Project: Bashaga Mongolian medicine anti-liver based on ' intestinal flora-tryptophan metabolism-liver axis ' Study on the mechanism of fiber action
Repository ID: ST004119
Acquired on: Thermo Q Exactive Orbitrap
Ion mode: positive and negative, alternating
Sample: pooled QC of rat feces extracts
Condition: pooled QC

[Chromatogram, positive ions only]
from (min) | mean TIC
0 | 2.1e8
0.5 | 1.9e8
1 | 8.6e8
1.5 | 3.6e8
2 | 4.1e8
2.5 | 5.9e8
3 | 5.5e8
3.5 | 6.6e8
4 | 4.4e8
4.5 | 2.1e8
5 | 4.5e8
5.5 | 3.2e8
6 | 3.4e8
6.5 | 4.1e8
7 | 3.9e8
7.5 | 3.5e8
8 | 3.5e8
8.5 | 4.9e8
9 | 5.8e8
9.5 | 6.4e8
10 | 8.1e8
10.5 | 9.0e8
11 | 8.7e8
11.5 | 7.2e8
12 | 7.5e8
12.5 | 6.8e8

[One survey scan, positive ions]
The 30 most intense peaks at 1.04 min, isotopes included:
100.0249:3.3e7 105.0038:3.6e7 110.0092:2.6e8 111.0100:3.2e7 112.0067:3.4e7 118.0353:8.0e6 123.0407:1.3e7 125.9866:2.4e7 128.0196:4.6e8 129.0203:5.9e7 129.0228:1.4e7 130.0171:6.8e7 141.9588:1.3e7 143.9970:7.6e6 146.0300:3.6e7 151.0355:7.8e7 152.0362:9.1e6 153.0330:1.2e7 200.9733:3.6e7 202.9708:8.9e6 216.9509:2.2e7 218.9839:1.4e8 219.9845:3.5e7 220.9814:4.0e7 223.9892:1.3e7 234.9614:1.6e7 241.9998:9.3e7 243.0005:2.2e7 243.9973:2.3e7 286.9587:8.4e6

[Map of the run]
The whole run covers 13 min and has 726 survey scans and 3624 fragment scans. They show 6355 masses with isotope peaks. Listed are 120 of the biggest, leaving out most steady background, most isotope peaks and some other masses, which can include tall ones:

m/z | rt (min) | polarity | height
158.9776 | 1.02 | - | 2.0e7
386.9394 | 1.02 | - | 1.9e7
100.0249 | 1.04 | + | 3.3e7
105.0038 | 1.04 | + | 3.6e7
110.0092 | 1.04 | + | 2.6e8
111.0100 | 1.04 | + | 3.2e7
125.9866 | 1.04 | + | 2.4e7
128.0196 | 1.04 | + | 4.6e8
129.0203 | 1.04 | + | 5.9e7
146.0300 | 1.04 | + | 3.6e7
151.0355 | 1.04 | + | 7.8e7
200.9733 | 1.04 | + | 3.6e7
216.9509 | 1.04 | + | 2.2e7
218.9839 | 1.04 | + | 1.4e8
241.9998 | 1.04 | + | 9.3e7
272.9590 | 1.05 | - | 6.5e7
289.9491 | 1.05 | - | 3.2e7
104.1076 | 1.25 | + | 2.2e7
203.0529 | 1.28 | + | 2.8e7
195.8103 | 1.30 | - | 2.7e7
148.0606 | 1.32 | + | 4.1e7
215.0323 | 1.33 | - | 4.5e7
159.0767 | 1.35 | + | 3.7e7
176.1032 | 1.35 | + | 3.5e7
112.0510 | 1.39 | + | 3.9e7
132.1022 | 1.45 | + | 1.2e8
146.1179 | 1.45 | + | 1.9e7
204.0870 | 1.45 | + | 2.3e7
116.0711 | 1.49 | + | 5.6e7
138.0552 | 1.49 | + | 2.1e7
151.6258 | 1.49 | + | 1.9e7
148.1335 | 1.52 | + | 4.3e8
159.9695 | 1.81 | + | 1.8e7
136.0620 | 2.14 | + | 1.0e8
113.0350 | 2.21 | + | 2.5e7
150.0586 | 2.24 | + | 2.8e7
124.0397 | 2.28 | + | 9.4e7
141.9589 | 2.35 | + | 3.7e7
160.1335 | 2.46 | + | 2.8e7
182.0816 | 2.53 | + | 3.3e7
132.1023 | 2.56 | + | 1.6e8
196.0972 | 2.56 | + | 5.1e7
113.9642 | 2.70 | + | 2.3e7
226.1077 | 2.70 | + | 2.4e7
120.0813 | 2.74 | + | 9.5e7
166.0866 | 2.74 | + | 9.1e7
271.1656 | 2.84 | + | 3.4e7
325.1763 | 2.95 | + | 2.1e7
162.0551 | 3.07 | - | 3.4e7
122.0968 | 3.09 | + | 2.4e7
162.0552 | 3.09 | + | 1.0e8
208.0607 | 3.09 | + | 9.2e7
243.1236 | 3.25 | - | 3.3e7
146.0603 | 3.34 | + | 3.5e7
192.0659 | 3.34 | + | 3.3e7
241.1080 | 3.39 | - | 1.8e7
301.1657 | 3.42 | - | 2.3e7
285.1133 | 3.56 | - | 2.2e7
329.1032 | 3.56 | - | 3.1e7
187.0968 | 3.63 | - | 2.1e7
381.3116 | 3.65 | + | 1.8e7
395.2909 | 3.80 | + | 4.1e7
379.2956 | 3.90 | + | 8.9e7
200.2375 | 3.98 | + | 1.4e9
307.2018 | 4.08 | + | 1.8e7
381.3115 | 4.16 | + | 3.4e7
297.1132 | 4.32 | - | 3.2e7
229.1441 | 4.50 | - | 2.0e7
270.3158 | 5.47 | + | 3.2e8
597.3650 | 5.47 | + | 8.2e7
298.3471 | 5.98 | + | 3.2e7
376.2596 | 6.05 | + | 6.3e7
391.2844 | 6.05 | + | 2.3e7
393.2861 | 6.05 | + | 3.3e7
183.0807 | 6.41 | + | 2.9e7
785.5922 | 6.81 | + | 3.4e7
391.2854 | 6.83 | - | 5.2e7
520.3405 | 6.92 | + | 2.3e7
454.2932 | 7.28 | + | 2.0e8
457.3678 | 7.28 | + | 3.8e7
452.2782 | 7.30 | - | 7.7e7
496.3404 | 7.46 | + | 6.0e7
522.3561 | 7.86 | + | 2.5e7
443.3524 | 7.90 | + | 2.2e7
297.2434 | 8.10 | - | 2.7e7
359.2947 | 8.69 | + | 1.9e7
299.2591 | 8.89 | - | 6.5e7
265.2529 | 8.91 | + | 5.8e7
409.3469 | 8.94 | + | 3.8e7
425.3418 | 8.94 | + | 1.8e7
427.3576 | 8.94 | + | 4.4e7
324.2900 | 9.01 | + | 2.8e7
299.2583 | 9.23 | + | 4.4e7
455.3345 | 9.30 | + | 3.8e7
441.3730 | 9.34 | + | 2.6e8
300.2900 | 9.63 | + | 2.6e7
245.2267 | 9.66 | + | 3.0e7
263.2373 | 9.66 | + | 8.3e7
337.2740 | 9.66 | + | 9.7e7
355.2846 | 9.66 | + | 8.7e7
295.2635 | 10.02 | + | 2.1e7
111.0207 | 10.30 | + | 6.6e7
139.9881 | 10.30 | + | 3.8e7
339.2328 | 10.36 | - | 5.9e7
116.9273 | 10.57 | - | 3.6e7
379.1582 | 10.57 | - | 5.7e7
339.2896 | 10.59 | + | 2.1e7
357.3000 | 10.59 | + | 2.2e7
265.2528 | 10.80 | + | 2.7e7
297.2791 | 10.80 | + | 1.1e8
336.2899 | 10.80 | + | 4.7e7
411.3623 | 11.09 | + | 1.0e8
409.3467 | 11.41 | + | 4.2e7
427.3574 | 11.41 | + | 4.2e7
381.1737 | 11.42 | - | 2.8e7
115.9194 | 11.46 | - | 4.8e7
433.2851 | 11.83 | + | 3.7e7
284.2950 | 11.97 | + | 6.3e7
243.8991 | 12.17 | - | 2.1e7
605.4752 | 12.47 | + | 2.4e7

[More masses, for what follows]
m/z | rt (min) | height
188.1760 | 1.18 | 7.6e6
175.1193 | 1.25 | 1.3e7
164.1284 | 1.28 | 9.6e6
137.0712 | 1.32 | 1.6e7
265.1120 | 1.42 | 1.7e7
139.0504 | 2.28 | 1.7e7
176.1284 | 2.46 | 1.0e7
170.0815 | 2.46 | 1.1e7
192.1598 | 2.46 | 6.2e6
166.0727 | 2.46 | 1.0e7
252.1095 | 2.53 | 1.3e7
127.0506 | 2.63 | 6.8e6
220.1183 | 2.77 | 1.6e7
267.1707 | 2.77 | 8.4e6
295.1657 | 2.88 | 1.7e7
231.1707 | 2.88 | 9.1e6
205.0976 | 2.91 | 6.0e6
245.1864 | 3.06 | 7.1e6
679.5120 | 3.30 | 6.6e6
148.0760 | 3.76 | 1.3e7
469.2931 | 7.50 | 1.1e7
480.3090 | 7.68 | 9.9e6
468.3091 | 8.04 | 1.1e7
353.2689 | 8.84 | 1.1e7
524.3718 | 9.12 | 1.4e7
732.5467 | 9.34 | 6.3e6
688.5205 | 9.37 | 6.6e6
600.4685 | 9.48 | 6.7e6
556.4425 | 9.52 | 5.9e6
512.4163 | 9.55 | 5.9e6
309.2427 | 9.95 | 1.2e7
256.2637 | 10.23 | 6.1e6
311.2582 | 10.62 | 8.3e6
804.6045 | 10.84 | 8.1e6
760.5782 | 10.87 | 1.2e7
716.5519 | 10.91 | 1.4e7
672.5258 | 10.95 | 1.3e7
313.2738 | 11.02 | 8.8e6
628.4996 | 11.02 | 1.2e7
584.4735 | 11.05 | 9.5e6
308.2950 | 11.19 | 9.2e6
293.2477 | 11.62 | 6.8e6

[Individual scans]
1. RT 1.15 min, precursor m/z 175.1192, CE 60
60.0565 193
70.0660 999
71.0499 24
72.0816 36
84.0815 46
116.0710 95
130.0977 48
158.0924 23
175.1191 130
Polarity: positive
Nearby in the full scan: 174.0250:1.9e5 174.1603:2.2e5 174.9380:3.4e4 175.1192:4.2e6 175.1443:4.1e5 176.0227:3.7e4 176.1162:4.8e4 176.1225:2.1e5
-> Putatively Arginine (C6H14N4O2, [M+H]+): N=C(N)NCCCC(N)C(=O)O.
Annotated peaks:
  70.0660 = C4H8N+
  71.0499 = C4H7O+
  72.0816 = C4H10N+
  116.0710 = C5H10NO2+ (piece *CCCC(N)C(=O)O)
  130.0977 = C5H12N3O+ (CH3NO lost)
  175.1191 = C6H15N4O2+ precursor

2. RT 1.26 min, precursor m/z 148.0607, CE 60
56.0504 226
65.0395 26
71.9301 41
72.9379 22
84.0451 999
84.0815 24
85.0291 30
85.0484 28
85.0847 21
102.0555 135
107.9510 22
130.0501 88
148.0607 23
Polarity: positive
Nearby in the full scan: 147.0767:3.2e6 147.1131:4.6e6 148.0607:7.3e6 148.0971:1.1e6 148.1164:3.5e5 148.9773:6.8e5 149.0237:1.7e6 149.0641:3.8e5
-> [M+H]+, C5H9NO4, NC(CCC(=O)O)C(=O)O, glutamic acid [level 2].
Annotated peaks:
  56.0504 = C3H6N+ (C2H4O4 lost)
  84.0451 = C4H6NO+ (CH2O2 + H2O lost)
  85.0291 = C4H5O2+ (CH5NO2 lost)
  102.0555 = C4H8NO2+ (CH2O2 lost)
  130.0501 = C5H8NO3+ (H2O lost)
  148.0607 = C5H10NO4+ precursor

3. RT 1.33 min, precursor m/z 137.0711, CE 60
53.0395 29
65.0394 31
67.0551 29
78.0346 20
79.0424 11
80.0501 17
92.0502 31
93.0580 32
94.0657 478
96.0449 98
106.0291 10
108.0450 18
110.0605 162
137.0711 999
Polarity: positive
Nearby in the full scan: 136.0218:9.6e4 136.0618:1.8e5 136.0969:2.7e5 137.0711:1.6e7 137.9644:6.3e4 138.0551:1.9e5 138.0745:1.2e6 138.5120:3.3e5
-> [M]+ of 1-Methylnicotinamide (C7H9N2O); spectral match. C[n+]1cccc(C(N)=O)c1.
Annotated peaks:
  53.0395 = C4H5+ (C3H4N2O lost)
  65.0394 = C5H5+ (C2H4N2O lost)
  67.0551 = C5H7+ (C2H2N2O lost)
  78.0346 = C5H4N+ (C2H5NO lost)
  80.0501 = C5H6N+ (C2H3NO lost)
  92.0502 = C6H6N+ (CH3NO lost)
  94.0657 = C6H8N+ (HNCO lost)
  96.0449 = C5H6NO+ (C2H3N lost)
  106.0291 = C6H4NO+ (CH5N lost)
  108.0450 = C6H6NO+ (CH3N lost)
  110.0605 = C6H8NO+ (HCN lost)
  137.0711 = C7H9N2O+ precursor

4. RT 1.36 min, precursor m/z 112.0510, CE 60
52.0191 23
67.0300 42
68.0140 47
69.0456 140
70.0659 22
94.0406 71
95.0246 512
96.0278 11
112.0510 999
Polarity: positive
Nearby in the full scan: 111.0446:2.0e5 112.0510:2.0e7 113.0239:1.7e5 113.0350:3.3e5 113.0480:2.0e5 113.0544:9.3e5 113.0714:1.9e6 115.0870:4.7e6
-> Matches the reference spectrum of Cytosine. Formula C4H5N3O, ion [M+H]+, structure N=c1ccnc(O)[nH]1.
Annotated peaks:
  67.0300 = C3H3N2+ (CH3NO lost)
  68.0140 = C3H2NO+ (CH4N2 lost)
  69.0456 = C3H5N2+ (HNCO lost)
  94.0406 = C4H4N3+ (H2O lost)
  95.0246 = C4H3N2O+ (NH3 lost)
  112.0510 = C4H6N3O+ precursor

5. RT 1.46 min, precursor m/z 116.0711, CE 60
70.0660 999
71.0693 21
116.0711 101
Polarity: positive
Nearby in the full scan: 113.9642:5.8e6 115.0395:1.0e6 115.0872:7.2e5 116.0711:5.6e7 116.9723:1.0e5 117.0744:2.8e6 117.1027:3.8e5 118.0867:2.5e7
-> [M+H]+ of C5H9NO2: Proline, O=C(O)C1CCCN1. Estimated probability 0.92. Likely class: Carboxylic acids and derivatives.
Ranked candidates for C5H9NO2 [M+H]+:
  Proline, O=C(O)C1CCCN1 0.92
  none of these 0.08
Annotated peaks:
  70.0660 = C4H8N+ pyrrolinium (proline/pyrrolidine immonium)
  116.0711 = C5H10NO2+ precursor

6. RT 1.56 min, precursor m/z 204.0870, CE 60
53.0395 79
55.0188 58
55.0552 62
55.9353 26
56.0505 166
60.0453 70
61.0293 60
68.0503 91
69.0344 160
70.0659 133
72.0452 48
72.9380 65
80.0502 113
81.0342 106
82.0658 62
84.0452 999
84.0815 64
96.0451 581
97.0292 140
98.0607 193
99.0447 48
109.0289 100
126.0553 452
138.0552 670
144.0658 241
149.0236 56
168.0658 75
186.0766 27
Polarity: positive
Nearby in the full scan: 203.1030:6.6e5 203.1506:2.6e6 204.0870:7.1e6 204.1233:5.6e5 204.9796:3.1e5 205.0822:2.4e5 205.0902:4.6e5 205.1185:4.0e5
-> Putatively N-acetylglucosamine (C8H15NO6, [M+H-H2O]+): CC(=O)NC1C(O)OC(CO)C(O)C1O Ambiguous: N-Acetyl-D-Mannosamine (CC(=O)NC(C=O)C(O)C(O)C(O)CO) fits too.
Annotated peaks:
  53.0395 = C4H5+
  55.0188 = C3H3O+
  55.0552 = C4H7+
  56.0505 = C3H6N+
  60.0453 = C2H6NO+
  61.0293 = C2H5O2+
  68.0503 = C4H6N+
  69.0344 = C4H5O+
  70.0659 = C4H8N+
  72.0452 = C3H6NO+
  80.0502 = C5H6N+
  81.0342 = C5H5O+
  82.0658 = C5H8N+
  84.0452 = C4H6NO+
  96.0451 = C5H6NO+
  97.0292 = C5H5O2+
  98.0607 = C5H8NO+
  99.0447 = C5H7O2+
  109.0289 = C6H5O2+
  126.0553 = C6H8NO2+ (C2H6O3 lost)
  138.0552 = C7H8NO2+
  144.0658 = C6H10NO3+ (C2H4O2 lost)
  168.0658 = C8H10NO3+ (2 H2O lost)
  186.0766 = C8H12NO4+ (H2O lost)

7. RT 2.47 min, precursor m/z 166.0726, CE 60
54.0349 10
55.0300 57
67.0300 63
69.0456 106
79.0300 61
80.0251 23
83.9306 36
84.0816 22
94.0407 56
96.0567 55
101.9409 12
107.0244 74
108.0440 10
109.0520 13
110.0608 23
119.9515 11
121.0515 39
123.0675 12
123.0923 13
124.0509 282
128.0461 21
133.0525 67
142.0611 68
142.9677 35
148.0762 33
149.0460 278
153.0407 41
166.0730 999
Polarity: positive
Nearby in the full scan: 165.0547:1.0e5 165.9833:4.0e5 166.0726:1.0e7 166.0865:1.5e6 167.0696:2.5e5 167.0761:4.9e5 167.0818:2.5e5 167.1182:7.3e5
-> [M+H]+ of C6H7N5O; best candidate, uncertain: 7-MeG, Cn1cnc2nc(N)nc(O)c21. Estimated probability 0.66.
Ranked candidates for C6H7N5O [M+H]+:
  7-MeG, Cn1cnc2nc(N)nc(O)c21 0.66
  9-Methylguanine, Cn1cnc2c(O)nc(N)nc21 0.06
  none of these 0.28
Annotated peaks:
  55.0300 = C2H3N2+
  67.0300 = C3H3N2+ (C3H5N3O lost)
  69.0456 = C3H5N2+ (C3H3N3O lost)
  79.0300 = C4H3N2+ (C2H5N3O lost)
  80.0251 = C3H2N3+ (C3H6N2O lost)
  94.0407 = C4H4N3+ (C2H4N2O lost)
  96.0567 = C4H6N3+ (C2H2N2O lost)
  107.0244 = C5H3N2O+ (CH5N3 lost)
  109.0520 = C4H5N4+ (C2H3NO lost)
  121.0515 = C5H5N4+ (CH3NO lost)
  123.0675 = C5H7N4+ (HNCO lost)
  124.0509 = C5H6N3O+ (CH2N2 lost)
  149.0460 = C6H5N4O+ (NH3 lost)
  166.0730 = C6H8N5O+ precursor

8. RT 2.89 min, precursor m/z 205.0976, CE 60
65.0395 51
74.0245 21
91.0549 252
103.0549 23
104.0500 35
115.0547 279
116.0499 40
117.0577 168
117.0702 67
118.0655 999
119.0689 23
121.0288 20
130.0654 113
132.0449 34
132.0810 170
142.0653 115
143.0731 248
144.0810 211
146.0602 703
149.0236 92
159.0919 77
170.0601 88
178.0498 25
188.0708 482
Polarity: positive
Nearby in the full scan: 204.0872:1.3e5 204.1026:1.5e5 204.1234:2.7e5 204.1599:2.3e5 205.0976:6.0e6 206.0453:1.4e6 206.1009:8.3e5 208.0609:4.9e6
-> Level 2: Tryptophan | C11H12N2O2 | [M+H]+ | NC(Cc1c[nH]c2ccccc12)C(=O)O.
Annotated peaks:
  91.0549 = C7H7+
  115.0547 = C9H7+ (C2H6N2O2 lost)
  117.0577 = C8H7N+•
  117.0702 = C9H9+ (C2H4N2O2 lost)
  118.0655 = C8H8N+ (piece *c1c[nH]c2ccccc12)
  130.0654 = C9H8N+ indolylmethyl (quinolinium)
  132.0810 = C9H10N+ (piece *Cc1c[nH]c2ccccc12)
  142.0653 = C10H8N+ (CH5NO2 lost)
  143.0731 = C10H9N+•
  144.0810 = C10H10N+ (CH3NO2 lost)
  146.0602 = C9H8NO+ (C2H5NO lost)
  159.0919 = C10H11N2+ tryptophan immonium
  170.0601 = C11H8NO+ (H2O + NH3 lost)
  188.0708 = C11H10NO2+ (NH3 lost)

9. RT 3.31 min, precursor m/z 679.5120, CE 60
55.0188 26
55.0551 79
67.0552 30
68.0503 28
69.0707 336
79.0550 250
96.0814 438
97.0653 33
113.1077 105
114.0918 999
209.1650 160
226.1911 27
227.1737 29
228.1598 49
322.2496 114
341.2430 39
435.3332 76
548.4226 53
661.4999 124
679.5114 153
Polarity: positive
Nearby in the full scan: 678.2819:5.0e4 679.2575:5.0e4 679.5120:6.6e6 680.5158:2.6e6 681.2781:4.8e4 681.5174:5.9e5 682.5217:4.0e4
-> [M+H]+ of C36H66N6O6, probably O=C1CCCCCNC(=O)CCCCCNC(=O)CCCCCNC(=O)CCCCCNC(=O)CCCCCNC(=O)CCCCCN1. Estimated probability 0.73. Likely class: Lactams.
Ranked candidates for C36H66N6O6 [M+H]+:
  O=C1CCCCCNC(=O)CCCCCNC(=O)CCCCCNC(=O)CCCCCNC(=O)CCCCCNC(=O)CCCCCN1 0.73
  none of these 0.27
Annotated peaks:
  55.0551 = C4H7+
  69.0707 = C5H9+
  79.0550 = C6H7+
  96.0814 = C6H10N+
  113.1077 = C6H13N2+
  114.0918 = C6H12NO+
  209.1650 = C10H19N5+•
  228.1598 = C12H22NO3+
  322.2496 = C16H30N6O+•
  679.5114 = C36H67N6O6+ precursor

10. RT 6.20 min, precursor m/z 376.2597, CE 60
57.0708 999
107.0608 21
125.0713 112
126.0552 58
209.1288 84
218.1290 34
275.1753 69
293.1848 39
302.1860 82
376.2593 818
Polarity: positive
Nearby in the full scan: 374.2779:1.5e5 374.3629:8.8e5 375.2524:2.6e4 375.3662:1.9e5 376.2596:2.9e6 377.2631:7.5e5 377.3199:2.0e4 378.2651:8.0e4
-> [M+H]+ of C21H33N3O3, probably CC(C)(C)C(=O)Nc1cc(NC(=O)C(C)(C)C)cc(NC(=O)C(C)(C)C)c1. Estimated probability 0.74.
Ranked candidates for C21H33N3O3 [M+H]+:
  CC(C)(C)C(=O)Nc1cc(NC(=O)C(C)(C)C)cc(NC(=O)C(C)(C)C)c1 0.74
  none of these 0.26
Annotated peaks:
  57.0708 = C4H9+ (piece *C(C)(C)C)
  125.0713 = C6H9N2O+
  126.0552 = C6H8NO2+
  209.1288 = C11H17N2O2+
  376.2593 = C21H34N3O3+ precursor

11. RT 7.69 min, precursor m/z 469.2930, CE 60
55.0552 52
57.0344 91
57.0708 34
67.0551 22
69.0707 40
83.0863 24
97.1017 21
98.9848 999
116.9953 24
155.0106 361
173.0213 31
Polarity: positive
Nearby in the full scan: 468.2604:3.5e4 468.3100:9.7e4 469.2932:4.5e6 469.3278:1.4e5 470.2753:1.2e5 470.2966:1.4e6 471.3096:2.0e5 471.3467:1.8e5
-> Lipid LPG O-16:1 (C22H45O8P, [M+H]+); chains and positions are not fixed. Estimated probability 0.93.
Annotated peaks:
  55.0552 = C4H7+
  57.0344 = C3H5O+
  98.9848 = H4O4P+
  155.0106 = C3H8O5P+

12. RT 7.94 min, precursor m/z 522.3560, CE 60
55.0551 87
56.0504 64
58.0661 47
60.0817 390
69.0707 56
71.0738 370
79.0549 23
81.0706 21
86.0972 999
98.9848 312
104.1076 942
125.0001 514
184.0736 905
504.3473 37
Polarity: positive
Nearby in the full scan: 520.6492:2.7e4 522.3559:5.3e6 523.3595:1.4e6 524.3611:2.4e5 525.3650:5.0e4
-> Fragments are those of a lysophosphatidylcholine. Mass fits LPC 18:1, C26H52NO7P, as [M+H]+.
Annotated peaks:
  55.0551 = C4H7+
  56.0504 = C3H6N+
  58.0661 = C3H8N+
  60.0817 = C3H10N+
  69.0707 = C5H9+
  86.0972 = C5H12N+
  98.9848 = H4O4P+
  104.1076 = C5H14NO+
  125.0001 = C2H6O4P+
  184.0736 = C5H15NO4P+

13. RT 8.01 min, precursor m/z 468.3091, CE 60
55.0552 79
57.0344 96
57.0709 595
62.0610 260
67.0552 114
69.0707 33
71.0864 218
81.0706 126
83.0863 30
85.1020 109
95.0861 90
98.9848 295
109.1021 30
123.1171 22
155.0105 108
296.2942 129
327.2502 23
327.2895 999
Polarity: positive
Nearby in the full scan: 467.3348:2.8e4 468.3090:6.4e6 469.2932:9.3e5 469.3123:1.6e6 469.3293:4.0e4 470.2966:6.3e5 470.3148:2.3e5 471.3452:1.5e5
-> Level 3: LPE 17:0 | C22H46NO7P | [M+H]+. Branching and the place of the chain on the backbone are not determined.
Annotated peaks:
  55.0552 = C4H7+
  57.0344 = C3H5O+
  57.0709 = C4H9+
  62.0610 = C2H8NO+
  67.0552 = C5H7+
  71.0864 = C5H11+
  81.0706 = C6H9+
  85.1020 = C6H13+
  95.0861 = C7H11+
  98.9848 = H4O4P+
  155.0105 = C3H8O5P+

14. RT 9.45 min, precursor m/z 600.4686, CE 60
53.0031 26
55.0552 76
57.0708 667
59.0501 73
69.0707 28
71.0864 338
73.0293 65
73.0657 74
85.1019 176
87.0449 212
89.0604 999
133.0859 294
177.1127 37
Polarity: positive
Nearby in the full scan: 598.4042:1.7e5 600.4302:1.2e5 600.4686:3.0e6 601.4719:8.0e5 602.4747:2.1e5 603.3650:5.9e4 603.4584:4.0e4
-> [M+NH4]+ of C30H62O10: Polidocanol, CCCCCCCCCCCCOCCOCCOCCOCCOCCOCCOCCOCCOCCO, or an isomer much like it. Estimated probability 0.93.
Annotated peaks:
  55.0552 = C4H7+
  57.0708 = C4H9+
  59.0501 = C3H7O+
  71.0864 = C5H11+
  73.0293 = C3H5O2+
  73.0657 = C4H9O+
  85.1019 = C6H13+
  87.0449 = C4H7O2+
  89.0604 = C4H9O2+
  133.0859 = C6H13O3+

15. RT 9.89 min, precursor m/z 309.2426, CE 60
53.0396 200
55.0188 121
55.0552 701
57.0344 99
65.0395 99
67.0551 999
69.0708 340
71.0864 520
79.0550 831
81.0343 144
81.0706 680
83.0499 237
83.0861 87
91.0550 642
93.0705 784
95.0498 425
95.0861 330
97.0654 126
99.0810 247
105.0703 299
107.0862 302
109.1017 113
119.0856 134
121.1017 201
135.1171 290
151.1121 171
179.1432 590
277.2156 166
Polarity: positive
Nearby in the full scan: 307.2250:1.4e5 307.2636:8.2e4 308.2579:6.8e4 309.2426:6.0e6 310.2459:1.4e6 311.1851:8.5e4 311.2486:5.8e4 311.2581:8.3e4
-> Tentatively the lipid FA 18:3;O methyl ester (C19H32O3, [M+H]+). Estimated probability 0.61.
Annotated peaks:
  53.0396 = C4H5+
  55.0188 = C3H3O+
  55.0552 = C4H7+
  57.0344 = C3H5O+
  65.0395 = C5H5+
  67.0551 = C5H7+
  69.0708 = C5H9+
  71.0864 = C5H11+
  79.0550 = C6H7+
  81.0343 = C5H5O+
  81.0706 = C6H9+
  83.0499 = C5H7O+
  83.0861 = C6H11+
  91.0550 = C7H7+
  93.0705 = C7H9+
  95.0498 = C6H7O+
  95.0861 = C7H11+
  97.0654 = C6H9O+
  99.0810 = C6H11O+
  105.0703 = C8H9+
  107.0862 = C8H11+
  109.1017 = C8H13+
  119.0856 = C9H11+
  121.1017 = C9H13+
  135.1171 = C10H15+
  151.1121 = C10H15O+
  179.1432 = C12H19O+

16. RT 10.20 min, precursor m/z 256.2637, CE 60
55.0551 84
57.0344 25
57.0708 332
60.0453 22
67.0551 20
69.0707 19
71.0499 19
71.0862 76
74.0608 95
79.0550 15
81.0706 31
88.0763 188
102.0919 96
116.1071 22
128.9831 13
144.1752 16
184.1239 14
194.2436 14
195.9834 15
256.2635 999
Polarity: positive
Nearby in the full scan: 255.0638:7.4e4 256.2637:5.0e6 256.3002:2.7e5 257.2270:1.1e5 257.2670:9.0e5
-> [M+H]+ of C16H33NO; probably Palmitamide, CCCCCCCCCCCCCCCC(N)=O or a near isomer. Estimated probability 0.84.
Annotated peaks:
  55.0551 = C4H7+
  57.0344 = C3H5O+
  57.0708 = C4H9+
  60.0453 = C2H6NO+
  67.0551 = C5H7+
  69.0707 = C5H9+
  71.0499 = C4H7O+
  71.0862 = C5H11+
  74.0608 = C3H8NO+
  79.0550 = C6H7+
  81.0706 = C6H9+
  88.0763 = C4H10NO+
  102.0919 = C5H12NO+
  116.1071 = C6H14NO+
  144.1752 = C9H22N+
  256.2635 = C16H34NO+ precursor

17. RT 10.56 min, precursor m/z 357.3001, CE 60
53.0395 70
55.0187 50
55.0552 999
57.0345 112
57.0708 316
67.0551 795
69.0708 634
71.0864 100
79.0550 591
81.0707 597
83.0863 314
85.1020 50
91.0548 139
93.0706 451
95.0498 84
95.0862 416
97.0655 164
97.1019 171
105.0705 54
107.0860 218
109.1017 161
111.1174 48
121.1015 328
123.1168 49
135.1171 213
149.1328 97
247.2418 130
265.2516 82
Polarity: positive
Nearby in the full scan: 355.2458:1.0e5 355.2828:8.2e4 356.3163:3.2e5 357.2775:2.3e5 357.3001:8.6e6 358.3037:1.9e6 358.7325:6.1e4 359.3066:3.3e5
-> Tentatively the lipid MG 18:1 (C21H40O4, [M+H]+). Estimated probability 0.50.
Annotated peaks:
  53.0395 = C4H5+
  55.0187 = C3H3O+
  55.0552 = C4H7+
  57.0345 = C3H5O+
  57.0708 = C4H9+
  67.0551 = C5H7+
  69.0708 = C5H9+
  71.0864 = C5H11+
  79.0550 = C6H7+
  81.0707 = C6H9+
  83.0863 = C6H11+
  85.1020 = C6H13+
  91.0548 = C7H7+
  93.0706 = C7H9+
  95.0498 = C6H7O+
  95.0862 = C7H11+
  97.0655 = C6H9O+
  97.1019 = C7H13+
  105.0705 = C8H9+
  107.0860 = C8H11+
  109.1017 = C8H13+
  111.1174 = C8H15+
  121.1015 = C9H13+
  123.1168 = C9H15+
  135.1171 = C10H15+
  149.1328 = C11H17+

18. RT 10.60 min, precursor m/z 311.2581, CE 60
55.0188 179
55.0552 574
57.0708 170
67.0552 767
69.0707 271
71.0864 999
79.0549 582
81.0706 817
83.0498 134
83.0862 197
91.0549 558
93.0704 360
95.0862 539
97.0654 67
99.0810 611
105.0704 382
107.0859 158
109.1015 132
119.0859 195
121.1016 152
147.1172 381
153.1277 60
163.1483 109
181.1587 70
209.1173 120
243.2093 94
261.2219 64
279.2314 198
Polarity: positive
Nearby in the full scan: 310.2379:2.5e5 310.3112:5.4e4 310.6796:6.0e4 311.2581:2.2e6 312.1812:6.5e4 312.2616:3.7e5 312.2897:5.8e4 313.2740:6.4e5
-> Tentatively the lipid FA 18:2;O methyl ester (C19H34O3, [M+H]+). Estimated probability 0.64.
Annotated peaks:
  55.0188 = C3H3O+
  55.0552 = C4H7+
  57.0708 = C4H9+
  67.0552 = C5H7+
  69.0707 = C5H9+
  71.0864 = C5H11+
  79.0549 = C6H7+
  81.0706 = C6H9+
  83.0498 = C5H7O+
  83.0862 = C6H11+
  91.0549 = C7H7+
  93.0704 = C7H9+
  95.0862 = C7H11+
  97.0654 = C6H9O+
  99.0810 = C6H11O+
  105.0704 = C8H9+
  107.0859 = C8H11+
  109.1015 = C8H13+
  119.0859 = C9H11+
  121.1016 = C9H13+
  147.1172 = C11H15+
  153.1277 = C10H17O+
  163.1483 = C12H19+
  261.2219 = C18H29O+

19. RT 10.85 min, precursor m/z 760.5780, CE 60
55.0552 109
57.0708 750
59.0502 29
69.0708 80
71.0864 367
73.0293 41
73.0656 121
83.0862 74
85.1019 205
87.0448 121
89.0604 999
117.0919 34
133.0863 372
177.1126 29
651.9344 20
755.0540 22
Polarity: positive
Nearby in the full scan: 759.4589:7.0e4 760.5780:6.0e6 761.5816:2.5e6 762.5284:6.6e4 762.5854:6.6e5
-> Tentatively CCCCCCCCCCCCCCOCCOCCOCCOCCOCCOCCOCCOCCOCCOCCOCCOCCO or a related isomer (C38H78O13, [M+NH4]+). Estimated probability 0.52. Likely class: Organooxygen compounds.
Annotated peaks:
  55.0552 = C4H7+
  57.0708 = C4H9+
  69.0708 = C5H9+
  71.0864 = C5H11+
  73.0293 = C3H5O2+
  73.0656 = C4H9O+
  83.0862 = C6H11+
  85.1019 = C6H13+
  87.0448 = C4H7O2+
  89.0604 = C4H9O2+
  133.0863 = C6H13O3+

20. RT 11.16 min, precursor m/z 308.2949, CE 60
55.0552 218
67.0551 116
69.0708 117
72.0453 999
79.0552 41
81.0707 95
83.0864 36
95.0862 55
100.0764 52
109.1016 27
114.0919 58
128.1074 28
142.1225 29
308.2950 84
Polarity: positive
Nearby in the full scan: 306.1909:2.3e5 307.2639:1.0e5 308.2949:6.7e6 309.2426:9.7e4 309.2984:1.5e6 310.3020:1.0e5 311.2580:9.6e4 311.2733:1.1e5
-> Tentatively the lipid FA 18:2 amide of dimethylamine (C20H37NO, [M+H]+). Estimated probability 0.65.
Annotated peaks:
  55.0552 = C4H7+
  67.0551 = C5H7+
  69.0708 = C5H9+
  72.0453 = C3H6NO+
  79.0552 = C6H7+
  81.0707 = C6H9+
  95.0862 = C7H11+
  100.0764 = C5H10NO+
  114.0919 = C6H12NO+
  308.2950 = C20H38NO+ precursor

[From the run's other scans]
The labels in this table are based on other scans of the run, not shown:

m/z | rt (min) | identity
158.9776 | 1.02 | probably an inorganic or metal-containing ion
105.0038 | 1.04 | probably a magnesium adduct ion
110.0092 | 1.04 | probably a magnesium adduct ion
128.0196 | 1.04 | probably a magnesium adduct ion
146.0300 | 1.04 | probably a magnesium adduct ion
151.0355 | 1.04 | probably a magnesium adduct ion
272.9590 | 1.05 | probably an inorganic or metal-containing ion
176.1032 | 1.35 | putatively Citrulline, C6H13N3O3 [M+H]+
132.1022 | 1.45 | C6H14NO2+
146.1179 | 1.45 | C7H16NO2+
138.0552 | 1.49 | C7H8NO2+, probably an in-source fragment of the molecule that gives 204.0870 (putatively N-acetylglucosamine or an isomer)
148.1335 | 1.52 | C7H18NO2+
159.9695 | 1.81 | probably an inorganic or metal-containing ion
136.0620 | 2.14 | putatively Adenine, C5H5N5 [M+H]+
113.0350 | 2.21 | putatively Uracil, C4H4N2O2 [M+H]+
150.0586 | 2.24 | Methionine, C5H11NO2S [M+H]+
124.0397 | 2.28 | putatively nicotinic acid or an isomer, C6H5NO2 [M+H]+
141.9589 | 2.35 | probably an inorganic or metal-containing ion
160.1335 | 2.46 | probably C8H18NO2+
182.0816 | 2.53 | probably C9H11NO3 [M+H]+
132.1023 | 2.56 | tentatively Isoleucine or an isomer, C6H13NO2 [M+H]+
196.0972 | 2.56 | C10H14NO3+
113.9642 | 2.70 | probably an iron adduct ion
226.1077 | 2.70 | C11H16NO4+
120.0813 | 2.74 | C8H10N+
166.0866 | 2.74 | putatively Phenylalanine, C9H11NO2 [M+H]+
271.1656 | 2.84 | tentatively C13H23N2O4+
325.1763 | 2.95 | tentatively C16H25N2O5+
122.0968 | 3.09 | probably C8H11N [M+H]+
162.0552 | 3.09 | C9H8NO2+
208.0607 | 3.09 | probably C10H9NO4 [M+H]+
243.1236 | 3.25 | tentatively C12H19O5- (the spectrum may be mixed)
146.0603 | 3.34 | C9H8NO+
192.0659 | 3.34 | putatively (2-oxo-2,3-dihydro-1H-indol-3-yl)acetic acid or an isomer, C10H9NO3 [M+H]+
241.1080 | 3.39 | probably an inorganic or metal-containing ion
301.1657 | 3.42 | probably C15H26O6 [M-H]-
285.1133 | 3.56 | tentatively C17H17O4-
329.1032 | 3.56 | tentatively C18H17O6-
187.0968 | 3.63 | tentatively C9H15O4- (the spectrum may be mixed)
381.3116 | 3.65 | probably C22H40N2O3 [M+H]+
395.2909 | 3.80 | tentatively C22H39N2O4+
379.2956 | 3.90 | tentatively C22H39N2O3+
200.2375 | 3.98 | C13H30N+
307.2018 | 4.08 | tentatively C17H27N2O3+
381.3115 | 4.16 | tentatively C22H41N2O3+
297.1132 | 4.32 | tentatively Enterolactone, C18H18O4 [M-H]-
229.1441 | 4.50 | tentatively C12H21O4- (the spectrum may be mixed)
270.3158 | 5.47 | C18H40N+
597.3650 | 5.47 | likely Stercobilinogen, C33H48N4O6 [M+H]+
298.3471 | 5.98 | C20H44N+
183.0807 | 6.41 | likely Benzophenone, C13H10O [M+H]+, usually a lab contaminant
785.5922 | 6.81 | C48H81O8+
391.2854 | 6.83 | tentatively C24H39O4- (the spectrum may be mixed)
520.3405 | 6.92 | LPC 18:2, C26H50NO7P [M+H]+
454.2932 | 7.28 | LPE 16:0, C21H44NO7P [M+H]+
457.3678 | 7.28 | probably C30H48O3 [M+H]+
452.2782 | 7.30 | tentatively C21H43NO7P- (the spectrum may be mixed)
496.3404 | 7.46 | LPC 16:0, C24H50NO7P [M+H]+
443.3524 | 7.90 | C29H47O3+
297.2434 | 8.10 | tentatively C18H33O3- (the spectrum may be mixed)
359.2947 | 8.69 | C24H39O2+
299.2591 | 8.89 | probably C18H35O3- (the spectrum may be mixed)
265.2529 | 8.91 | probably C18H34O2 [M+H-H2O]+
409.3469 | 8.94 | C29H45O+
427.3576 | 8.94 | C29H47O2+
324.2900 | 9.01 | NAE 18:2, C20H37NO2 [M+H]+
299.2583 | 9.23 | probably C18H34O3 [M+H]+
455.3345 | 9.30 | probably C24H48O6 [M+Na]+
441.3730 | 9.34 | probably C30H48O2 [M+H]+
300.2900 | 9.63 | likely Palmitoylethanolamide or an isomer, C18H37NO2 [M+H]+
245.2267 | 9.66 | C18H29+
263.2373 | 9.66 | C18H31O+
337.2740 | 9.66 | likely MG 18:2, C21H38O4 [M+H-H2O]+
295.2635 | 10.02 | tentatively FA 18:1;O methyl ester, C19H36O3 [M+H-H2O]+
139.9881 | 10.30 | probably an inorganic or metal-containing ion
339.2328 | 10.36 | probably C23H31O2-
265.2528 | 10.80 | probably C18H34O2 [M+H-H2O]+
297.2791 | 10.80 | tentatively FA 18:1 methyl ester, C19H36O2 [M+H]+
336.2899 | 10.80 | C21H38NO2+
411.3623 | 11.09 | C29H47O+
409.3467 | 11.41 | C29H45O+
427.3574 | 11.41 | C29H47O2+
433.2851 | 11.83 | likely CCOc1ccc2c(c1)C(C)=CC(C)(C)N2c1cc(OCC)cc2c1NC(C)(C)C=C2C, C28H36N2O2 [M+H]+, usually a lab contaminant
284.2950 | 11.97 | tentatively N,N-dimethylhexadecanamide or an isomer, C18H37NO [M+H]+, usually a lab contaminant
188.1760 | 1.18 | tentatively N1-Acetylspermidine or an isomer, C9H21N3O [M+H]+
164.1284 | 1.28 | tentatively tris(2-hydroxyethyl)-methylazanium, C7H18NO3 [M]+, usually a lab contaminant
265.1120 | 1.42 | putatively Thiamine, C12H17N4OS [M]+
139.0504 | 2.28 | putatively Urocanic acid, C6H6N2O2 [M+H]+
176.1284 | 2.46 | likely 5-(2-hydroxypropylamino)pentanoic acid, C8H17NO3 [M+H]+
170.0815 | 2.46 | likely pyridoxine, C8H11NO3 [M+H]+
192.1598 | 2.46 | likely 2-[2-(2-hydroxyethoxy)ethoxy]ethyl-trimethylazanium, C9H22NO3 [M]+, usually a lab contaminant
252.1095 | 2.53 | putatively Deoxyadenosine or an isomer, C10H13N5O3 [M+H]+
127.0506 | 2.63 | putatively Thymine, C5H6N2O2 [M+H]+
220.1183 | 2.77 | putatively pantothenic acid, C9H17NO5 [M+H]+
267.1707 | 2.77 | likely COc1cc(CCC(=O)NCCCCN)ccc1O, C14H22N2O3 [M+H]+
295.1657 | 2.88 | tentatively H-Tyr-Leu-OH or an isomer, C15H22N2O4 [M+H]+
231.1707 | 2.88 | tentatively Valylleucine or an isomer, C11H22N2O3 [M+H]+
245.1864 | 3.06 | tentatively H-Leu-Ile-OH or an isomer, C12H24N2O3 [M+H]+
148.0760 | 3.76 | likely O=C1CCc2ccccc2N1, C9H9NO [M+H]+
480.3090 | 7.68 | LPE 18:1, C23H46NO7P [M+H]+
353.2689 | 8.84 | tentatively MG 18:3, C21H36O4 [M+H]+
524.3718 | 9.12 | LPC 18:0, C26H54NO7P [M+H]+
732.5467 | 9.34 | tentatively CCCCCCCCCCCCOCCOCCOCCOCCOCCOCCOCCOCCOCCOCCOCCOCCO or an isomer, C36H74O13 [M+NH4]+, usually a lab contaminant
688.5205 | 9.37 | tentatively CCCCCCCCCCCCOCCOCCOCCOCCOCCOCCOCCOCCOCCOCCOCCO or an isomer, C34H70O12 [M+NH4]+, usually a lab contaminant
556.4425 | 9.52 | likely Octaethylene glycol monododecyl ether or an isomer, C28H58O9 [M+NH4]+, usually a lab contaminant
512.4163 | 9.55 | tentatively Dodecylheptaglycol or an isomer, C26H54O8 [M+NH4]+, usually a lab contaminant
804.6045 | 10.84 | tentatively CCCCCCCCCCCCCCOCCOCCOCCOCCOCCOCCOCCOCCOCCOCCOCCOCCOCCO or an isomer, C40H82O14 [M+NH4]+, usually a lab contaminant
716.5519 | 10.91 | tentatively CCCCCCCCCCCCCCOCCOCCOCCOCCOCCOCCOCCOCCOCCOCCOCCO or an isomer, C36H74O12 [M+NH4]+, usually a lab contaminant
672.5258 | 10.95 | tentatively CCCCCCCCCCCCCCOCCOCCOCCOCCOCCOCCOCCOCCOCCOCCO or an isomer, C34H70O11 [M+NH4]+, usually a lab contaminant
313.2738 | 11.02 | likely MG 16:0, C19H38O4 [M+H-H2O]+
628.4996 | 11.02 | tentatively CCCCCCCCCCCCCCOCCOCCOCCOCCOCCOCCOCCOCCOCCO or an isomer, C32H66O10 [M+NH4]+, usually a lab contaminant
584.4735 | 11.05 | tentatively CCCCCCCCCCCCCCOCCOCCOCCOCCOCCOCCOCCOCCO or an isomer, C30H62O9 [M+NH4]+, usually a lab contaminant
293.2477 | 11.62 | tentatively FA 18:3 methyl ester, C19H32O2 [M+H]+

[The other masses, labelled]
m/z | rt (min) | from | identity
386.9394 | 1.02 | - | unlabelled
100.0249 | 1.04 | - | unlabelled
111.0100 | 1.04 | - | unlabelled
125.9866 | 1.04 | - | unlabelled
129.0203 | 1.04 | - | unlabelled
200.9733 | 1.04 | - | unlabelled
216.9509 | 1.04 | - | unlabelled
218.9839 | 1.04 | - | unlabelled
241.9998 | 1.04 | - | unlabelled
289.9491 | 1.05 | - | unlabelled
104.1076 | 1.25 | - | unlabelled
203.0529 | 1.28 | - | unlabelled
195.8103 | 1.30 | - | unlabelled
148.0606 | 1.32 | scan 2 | putatively glutamic acid, C5H9NO4 [M+H]+
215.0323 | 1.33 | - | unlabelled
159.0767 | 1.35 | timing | probably [M+H-NH3]+ of the molecule that gives 176.1032 (putatively Citrulline)
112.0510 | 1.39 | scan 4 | putatively Cytosine, C4H5N3O [M+H]+
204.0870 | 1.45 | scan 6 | putatively N-acetylglucosamine or an isomer, C8H15NO6 [M+H-H2O]+
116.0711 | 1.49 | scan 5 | Proline, C5H9NO2 [M+H]+
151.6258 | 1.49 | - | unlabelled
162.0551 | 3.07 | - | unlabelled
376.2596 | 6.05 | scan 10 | likely CC(C)(C)C(=O)Nc1cc(NC(=O)C(C)(C)C)cc(NC(=O)C(C)(C)C)c1, C21H33N3O3 [M+H]+, usually a lab contaminant
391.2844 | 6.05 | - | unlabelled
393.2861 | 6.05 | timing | probably [M+NH4]+ of the molecule that gives 376.2596 (C21H33N3O3), usually a lab contaminant
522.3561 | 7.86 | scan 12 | LPC 18:1, C26H52NO7P [M+H]+
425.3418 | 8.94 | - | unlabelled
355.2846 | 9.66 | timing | probably [M+H]+ of the molecule that gives 337.2740 (likely MG 18:2)
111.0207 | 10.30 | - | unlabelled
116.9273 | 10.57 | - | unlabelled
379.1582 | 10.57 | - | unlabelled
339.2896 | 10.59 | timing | probably [M+H-H2O]+ of the molecule that gives 357.3000 (tentatively MG 18:1)
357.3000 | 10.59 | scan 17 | tentatively MG 18:1, C21H40O4 [M+H]+
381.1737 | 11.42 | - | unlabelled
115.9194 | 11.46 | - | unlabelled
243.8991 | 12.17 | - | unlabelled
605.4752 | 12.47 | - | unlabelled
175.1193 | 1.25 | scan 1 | putatively Arginine, C6H14N4O2 [M+H]+
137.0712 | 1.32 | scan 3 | putatively 1-Methylnicotinamide, C7H9N2O [M]+
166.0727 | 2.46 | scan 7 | tentatively 7-MeG, C6H7N5O [M+H]+
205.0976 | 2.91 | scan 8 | putatively Tryptophan, C11H12N2O2 [M+H]+
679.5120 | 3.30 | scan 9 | likely O=C1CCCCCNC(=O)CCCCCNC(=O)CCCCCNC(=O)CCCCCNC(=O)CCCCCNC(=O)CCCCCN1, C36H66N6O6 [M+H]+, usually a lab contaminant
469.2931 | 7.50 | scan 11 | LPG O-16:1, C22H45O8P [M+H]+
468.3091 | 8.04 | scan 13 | LPE 17:0, C22H46NO7P [M+H]+
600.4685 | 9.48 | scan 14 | Polidocanol or an isomer, C30H62O10 [M+NH4]+, usually a lab contaminant
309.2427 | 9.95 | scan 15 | tentatively FA 18:3;O methyl ester, C19H32O3 [M+H]+
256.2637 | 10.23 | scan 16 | likely Palmitamide or an isomer, C16H33NO [M+H]+, usually a lab contaminant
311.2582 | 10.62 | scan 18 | tentatively FA 18:2;O methyl ester, C19H34O3 [M+H]+
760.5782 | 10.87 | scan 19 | tentatively CCCCCCCCCCCCCCOCCOCCOCCOCCOCCOCCOCCOCCOCCOCCOCCOCCO or an isomer, C38H78O13 [M+NH4]+, usually a lab contaminant
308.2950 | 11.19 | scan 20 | tentatively FA 18:2 amide of dimethylamine, C20H37NO [M+H]+

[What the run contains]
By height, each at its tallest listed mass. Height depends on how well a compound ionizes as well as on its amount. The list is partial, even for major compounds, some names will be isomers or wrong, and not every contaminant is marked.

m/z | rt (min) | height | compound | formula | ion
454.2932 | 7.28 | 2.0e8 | LPE 16:0 | C21H44NO7P | [M+H]+
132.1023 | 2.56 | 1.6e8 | tentatively Isoleucine or an isomer | C6H13NO2 | [M+H]+
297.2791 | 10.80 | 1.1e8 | tentatively FA 18:1 methyl ester | C19H36O2 | [M+H]+
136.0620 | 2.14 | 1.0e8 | putatively Adenine | C5H5N5 | [M+H]+
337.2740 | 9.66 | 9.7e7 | likely MG 18:2 | C21H38O4 | [M+H-H2O]+
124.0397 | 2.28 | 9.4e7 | putatively nicotinic acid or an isomer | C6H5NO2 | [M+H]+
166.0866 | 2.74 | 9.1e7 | putatively Phenylalanine | C9H11NO2 | [M+H]+
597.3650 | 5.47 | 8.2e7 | likely Stercobilinogen | C33H48N4O6 | [M+H]+
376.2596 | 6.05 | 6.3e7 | likely CC(C)(C)C(=O)Nc1cc(NC(=O)C(C)(C)C)cc(NC(=O)C(C)(C)C)c1, usually a lab contaminant | C21H33N3O3 | [M+H]+
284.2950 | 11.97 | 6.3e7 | tentatively N,N-dimethylhexadecanamide or an isomer, usually a lab contaminant | C18H37NO | [M+H]+
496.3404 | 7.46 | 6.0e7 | LPC 16:0 | C24H50NO7P | [M+H]+
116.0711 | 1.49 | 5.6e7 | Proline | C5H9NO2 | [M+H]+
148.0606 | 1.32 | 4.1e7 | putatively glutamic acid | C5H9NO4 | [M+H]+
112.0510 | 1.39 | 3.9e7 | putatively Cytosine | C4H5N3O | [M+H]+
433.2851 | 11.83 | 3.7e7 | likely CCOc1ccc2c(c1)C(C)=CC(C)(C)N2c1cc(OCC)cc2c1NC(C)(C)C=C2C, usually a lab contaminant | C28H36N2O2 | [M+H]+
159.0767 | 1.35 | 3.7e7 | putatively Citrulline | C6H13N3O3 | probably [M+H-NH3]+
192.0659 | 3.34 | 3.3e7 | putatively (2-oxo-2,3-dihydro-1H-indol-3-yl)acetic acid or an isomer | C10H9NO3 | [M+H]+
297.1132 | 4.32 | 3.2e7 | tentatively Enterolactone | C18H18O4 | [M-H]-
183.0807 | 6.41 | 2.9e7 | likely Benzophenone, usually a lab contaminant | C13H10O | [M+H]+
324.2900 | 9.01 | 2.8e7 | NAE 18:2 | C20H37NO2 | [M+H]+
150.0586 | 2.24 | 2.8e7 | Methionine | C5H11NO2S | [M+H]+
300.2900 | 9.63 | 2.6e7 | likely Palmitoylethanolamide or an isomer | C18H37NO2 | [M+H]+
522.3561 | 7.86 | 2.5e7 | LPC 18:1 | C26H52NO7P | [M+H]+
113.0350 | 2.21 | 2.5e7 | putatively Uracil | C4H4N2O2 | [M+H]+
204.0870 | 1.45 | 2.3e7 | putatively N-acetylglucosamine or an isomer | C8H15NO6 | [M+H-H2O]+
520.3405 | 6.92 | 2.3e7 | LPC 18:2 | C26H50NO7P | [M+H]+
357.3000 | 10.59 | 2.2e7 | tentatively MG 18:1 | C21H40O4 | [M+H]+
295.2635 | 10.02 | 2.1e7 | tentatively FA 18:1;O methyl ester | C19H36O3 | [M+H-H2O]+
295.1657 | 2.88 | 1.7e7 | tentatively H-Tyr-Leu-OH or an isomer | C15H22N2O4 | [M+H]+
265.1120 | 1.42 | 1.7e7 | putatively Thiamine | C12H17N4OS | [M]+
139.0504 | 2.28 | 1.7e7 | putatively Urocanic acid | C6H6N2O2 | [M+H]+
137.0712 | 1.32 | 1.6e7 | putatively 1-Methylnicotinamide | C7H9N2O | [M]+
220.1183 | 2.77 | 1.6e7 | putatively pantothenic acid | C9H17NO5 | [M+H]+
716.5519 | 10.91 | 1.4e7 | tentatively CCCCCCCCCCCCCCOCCOCCOCCOCCOCCOCCOCCOCCOCCOCCOCCO or an isomer, usually a lab contaminant | C36H74O12 | [M+NH4]+
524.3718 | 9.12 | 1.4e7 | LPC 18:0 | C26H54NO7P | [M+H]+
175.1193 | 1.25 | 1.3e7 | putatively Arginine | C6H14N4O2 | [M+H]+
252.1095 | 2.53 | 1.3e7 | putatively Deoxyadenosine or an isomer | C10H13N5O3 | [M+H]+
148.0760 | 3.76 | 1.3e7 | likely O=C1CCc2ccccc2N1 | C9H9NO | [M+H]+
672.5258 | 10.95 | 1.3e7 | tentatively CCCCCCCCCCCCCCOCCOCCOCCOCCOCCOCCOCCOCCOCCOCCO or an isomer, usually a lab contaminant | C34H70O11 | [M+NH4]+
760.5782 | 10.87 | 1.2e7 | tentatively CCCCCCCCCCCCCCOCCOCCOCCOCCOCCOCCOCCOCCOCCOCCOCCOCCO or an isomer, usually a lab contaminant | C38H78O13 | [M+NH4]+
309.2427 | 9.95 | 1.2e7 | tentatively FA 18:3;O methyl ester | C19H32O3 | [M+H]+
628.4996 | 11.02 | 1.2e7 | tentatively CCCCCCCCCCCCCCOCCOCCOCCOCCOCCOCCOCCOCCOCCO or an isomer, usually a lab contaminant | C32H66O10 | [M+NH4]+
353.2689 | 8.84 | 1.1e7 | tentatively MG 18:3 | C21H36O4 | [M+H]+
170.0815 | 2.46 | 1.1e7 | likely pyridoxine | C8H11NO3 | [M+H]+
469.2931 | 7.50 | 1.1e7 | LPG O-16:1 | C22H45O8P | [M+H]+
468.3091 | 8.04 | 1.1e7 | LPE 17:0 | C22H46NO7P | [M+H]+
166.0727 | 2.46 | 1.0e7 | tentatively 7-MeG | C6H7N5O | [M+H]+
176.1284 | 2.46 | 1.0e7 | likely 5-(2-hydroxypropylamino)pentanoic acid | C8H17NO3 | [M+H]+
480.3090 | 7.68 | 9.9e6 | LPE 18:1 | C23H46NO7P | [M+H]+
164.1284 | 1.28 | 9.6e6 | tentatively tris(2-hydroxyethyl)-methylazanium, usually a lab contaminant | C7H18NO3 | [M]+
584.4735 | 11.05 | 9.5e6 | tentatively CCCCCCCCCCCCCCOCCOCCOCCOCCOCCOCCOCCOCCO or an isomer, usually a lab contaminant | C30H62O9 | [M+NH4]+
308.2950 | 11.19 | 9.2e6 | tentatively FA 18:2 amide of dimethylamine | C20H37NO | [M+H]+
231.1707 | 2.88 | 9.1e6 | tentatively Valylleucine or an isomer | C11H22N2O3 | [M+H]+
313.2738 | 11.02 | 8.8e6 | likely MG 16:0 | C19H38O4 | [M+H-H2O]+
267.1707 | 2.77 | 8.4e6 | likely COc1cc(CCC(=O)NCCCCN)ccc1O | C14H22N2O3 | [M+H]+
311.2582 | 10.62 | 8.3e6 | tentatively FA 18:2;O methyl ester | C19H34O3 | [M+H]+
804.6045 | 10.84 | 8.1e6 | tentatively CCCCCCCCCCCCCCOCCOCCOCCOCCOCCOCCOCCOCCOCCOCCOCCOCCOCCO or an isomer, usually a lab contaminant | C40H82O14 | [M+NH4]+
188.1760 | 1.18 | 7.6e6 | tentatively N1-Acetylspermidine or an isomer | C9H21N3O | [M+H]+
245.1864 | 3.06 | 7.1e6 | tentatively H-Leu-Ile-OH or an isomer | C12H24N2O3 | [M+H]+
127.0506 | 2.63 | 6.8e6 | putatively Thymine | C5H6N2O2 | [M+H]+
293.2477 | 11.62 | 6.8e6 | tentatively FA 18:3 methyl ester | C19H32O2 | [M+H]+
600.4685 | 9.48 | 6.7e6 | Polidocanol or an isomer, usually a lab contaminant | C30H62O10 | [M+NH4]+
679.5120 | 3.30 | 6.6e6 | likely O=C1CCCCCNC(=O)CCCCCNC(=O)CCCCCNC(=O)CCCCCNC(=O)CCCCCNC(=O)CCCCCN1, usually a lab contaminant | C36H66N6O6 | [M+H]+
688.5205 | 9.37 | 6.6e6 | tentatively CCCCCCCCCCCCOCCOCCOCCOCCOCCOCCOCCOCCOCCOCCOCCO or an isomer, usually a lab contaminant | C34H70O12 | [M+NH4]+
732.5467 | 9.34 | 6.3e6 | tentatively CCCCCCCCCCCCOCCOCCOCCOCCOCCOCCOCCOCCOCCOCCOCCOCCO or an isomer, usually a lab contaminant | C36H74O13 | [M+NH4]+
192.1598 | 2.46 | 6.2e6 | likely 2-[2-(2-hydroxyethoxy)ethoxy]ethyl-trimethylazanium, usually a lab contaminant | C9H22NO3 | [M]+
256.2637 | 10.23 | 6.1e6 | likely Palmitamide or an isomer, usually a lab contaminant | C16H33NO | [M+H]+
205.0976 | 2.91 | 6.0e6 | putatively Tryptophan | C11H12N2O2 | [M+H]+
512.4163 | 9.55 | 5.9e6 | tentatively Dodecylheptaglycol or an isomer, usually a lab contaminant | C26H54O8 | [M+NH4]+
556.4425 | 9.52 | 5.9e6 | likely Octaethylene glycol monododecyl ether or an isomer, usually a lab contaminant | C28H58O9 | [M+NH4]+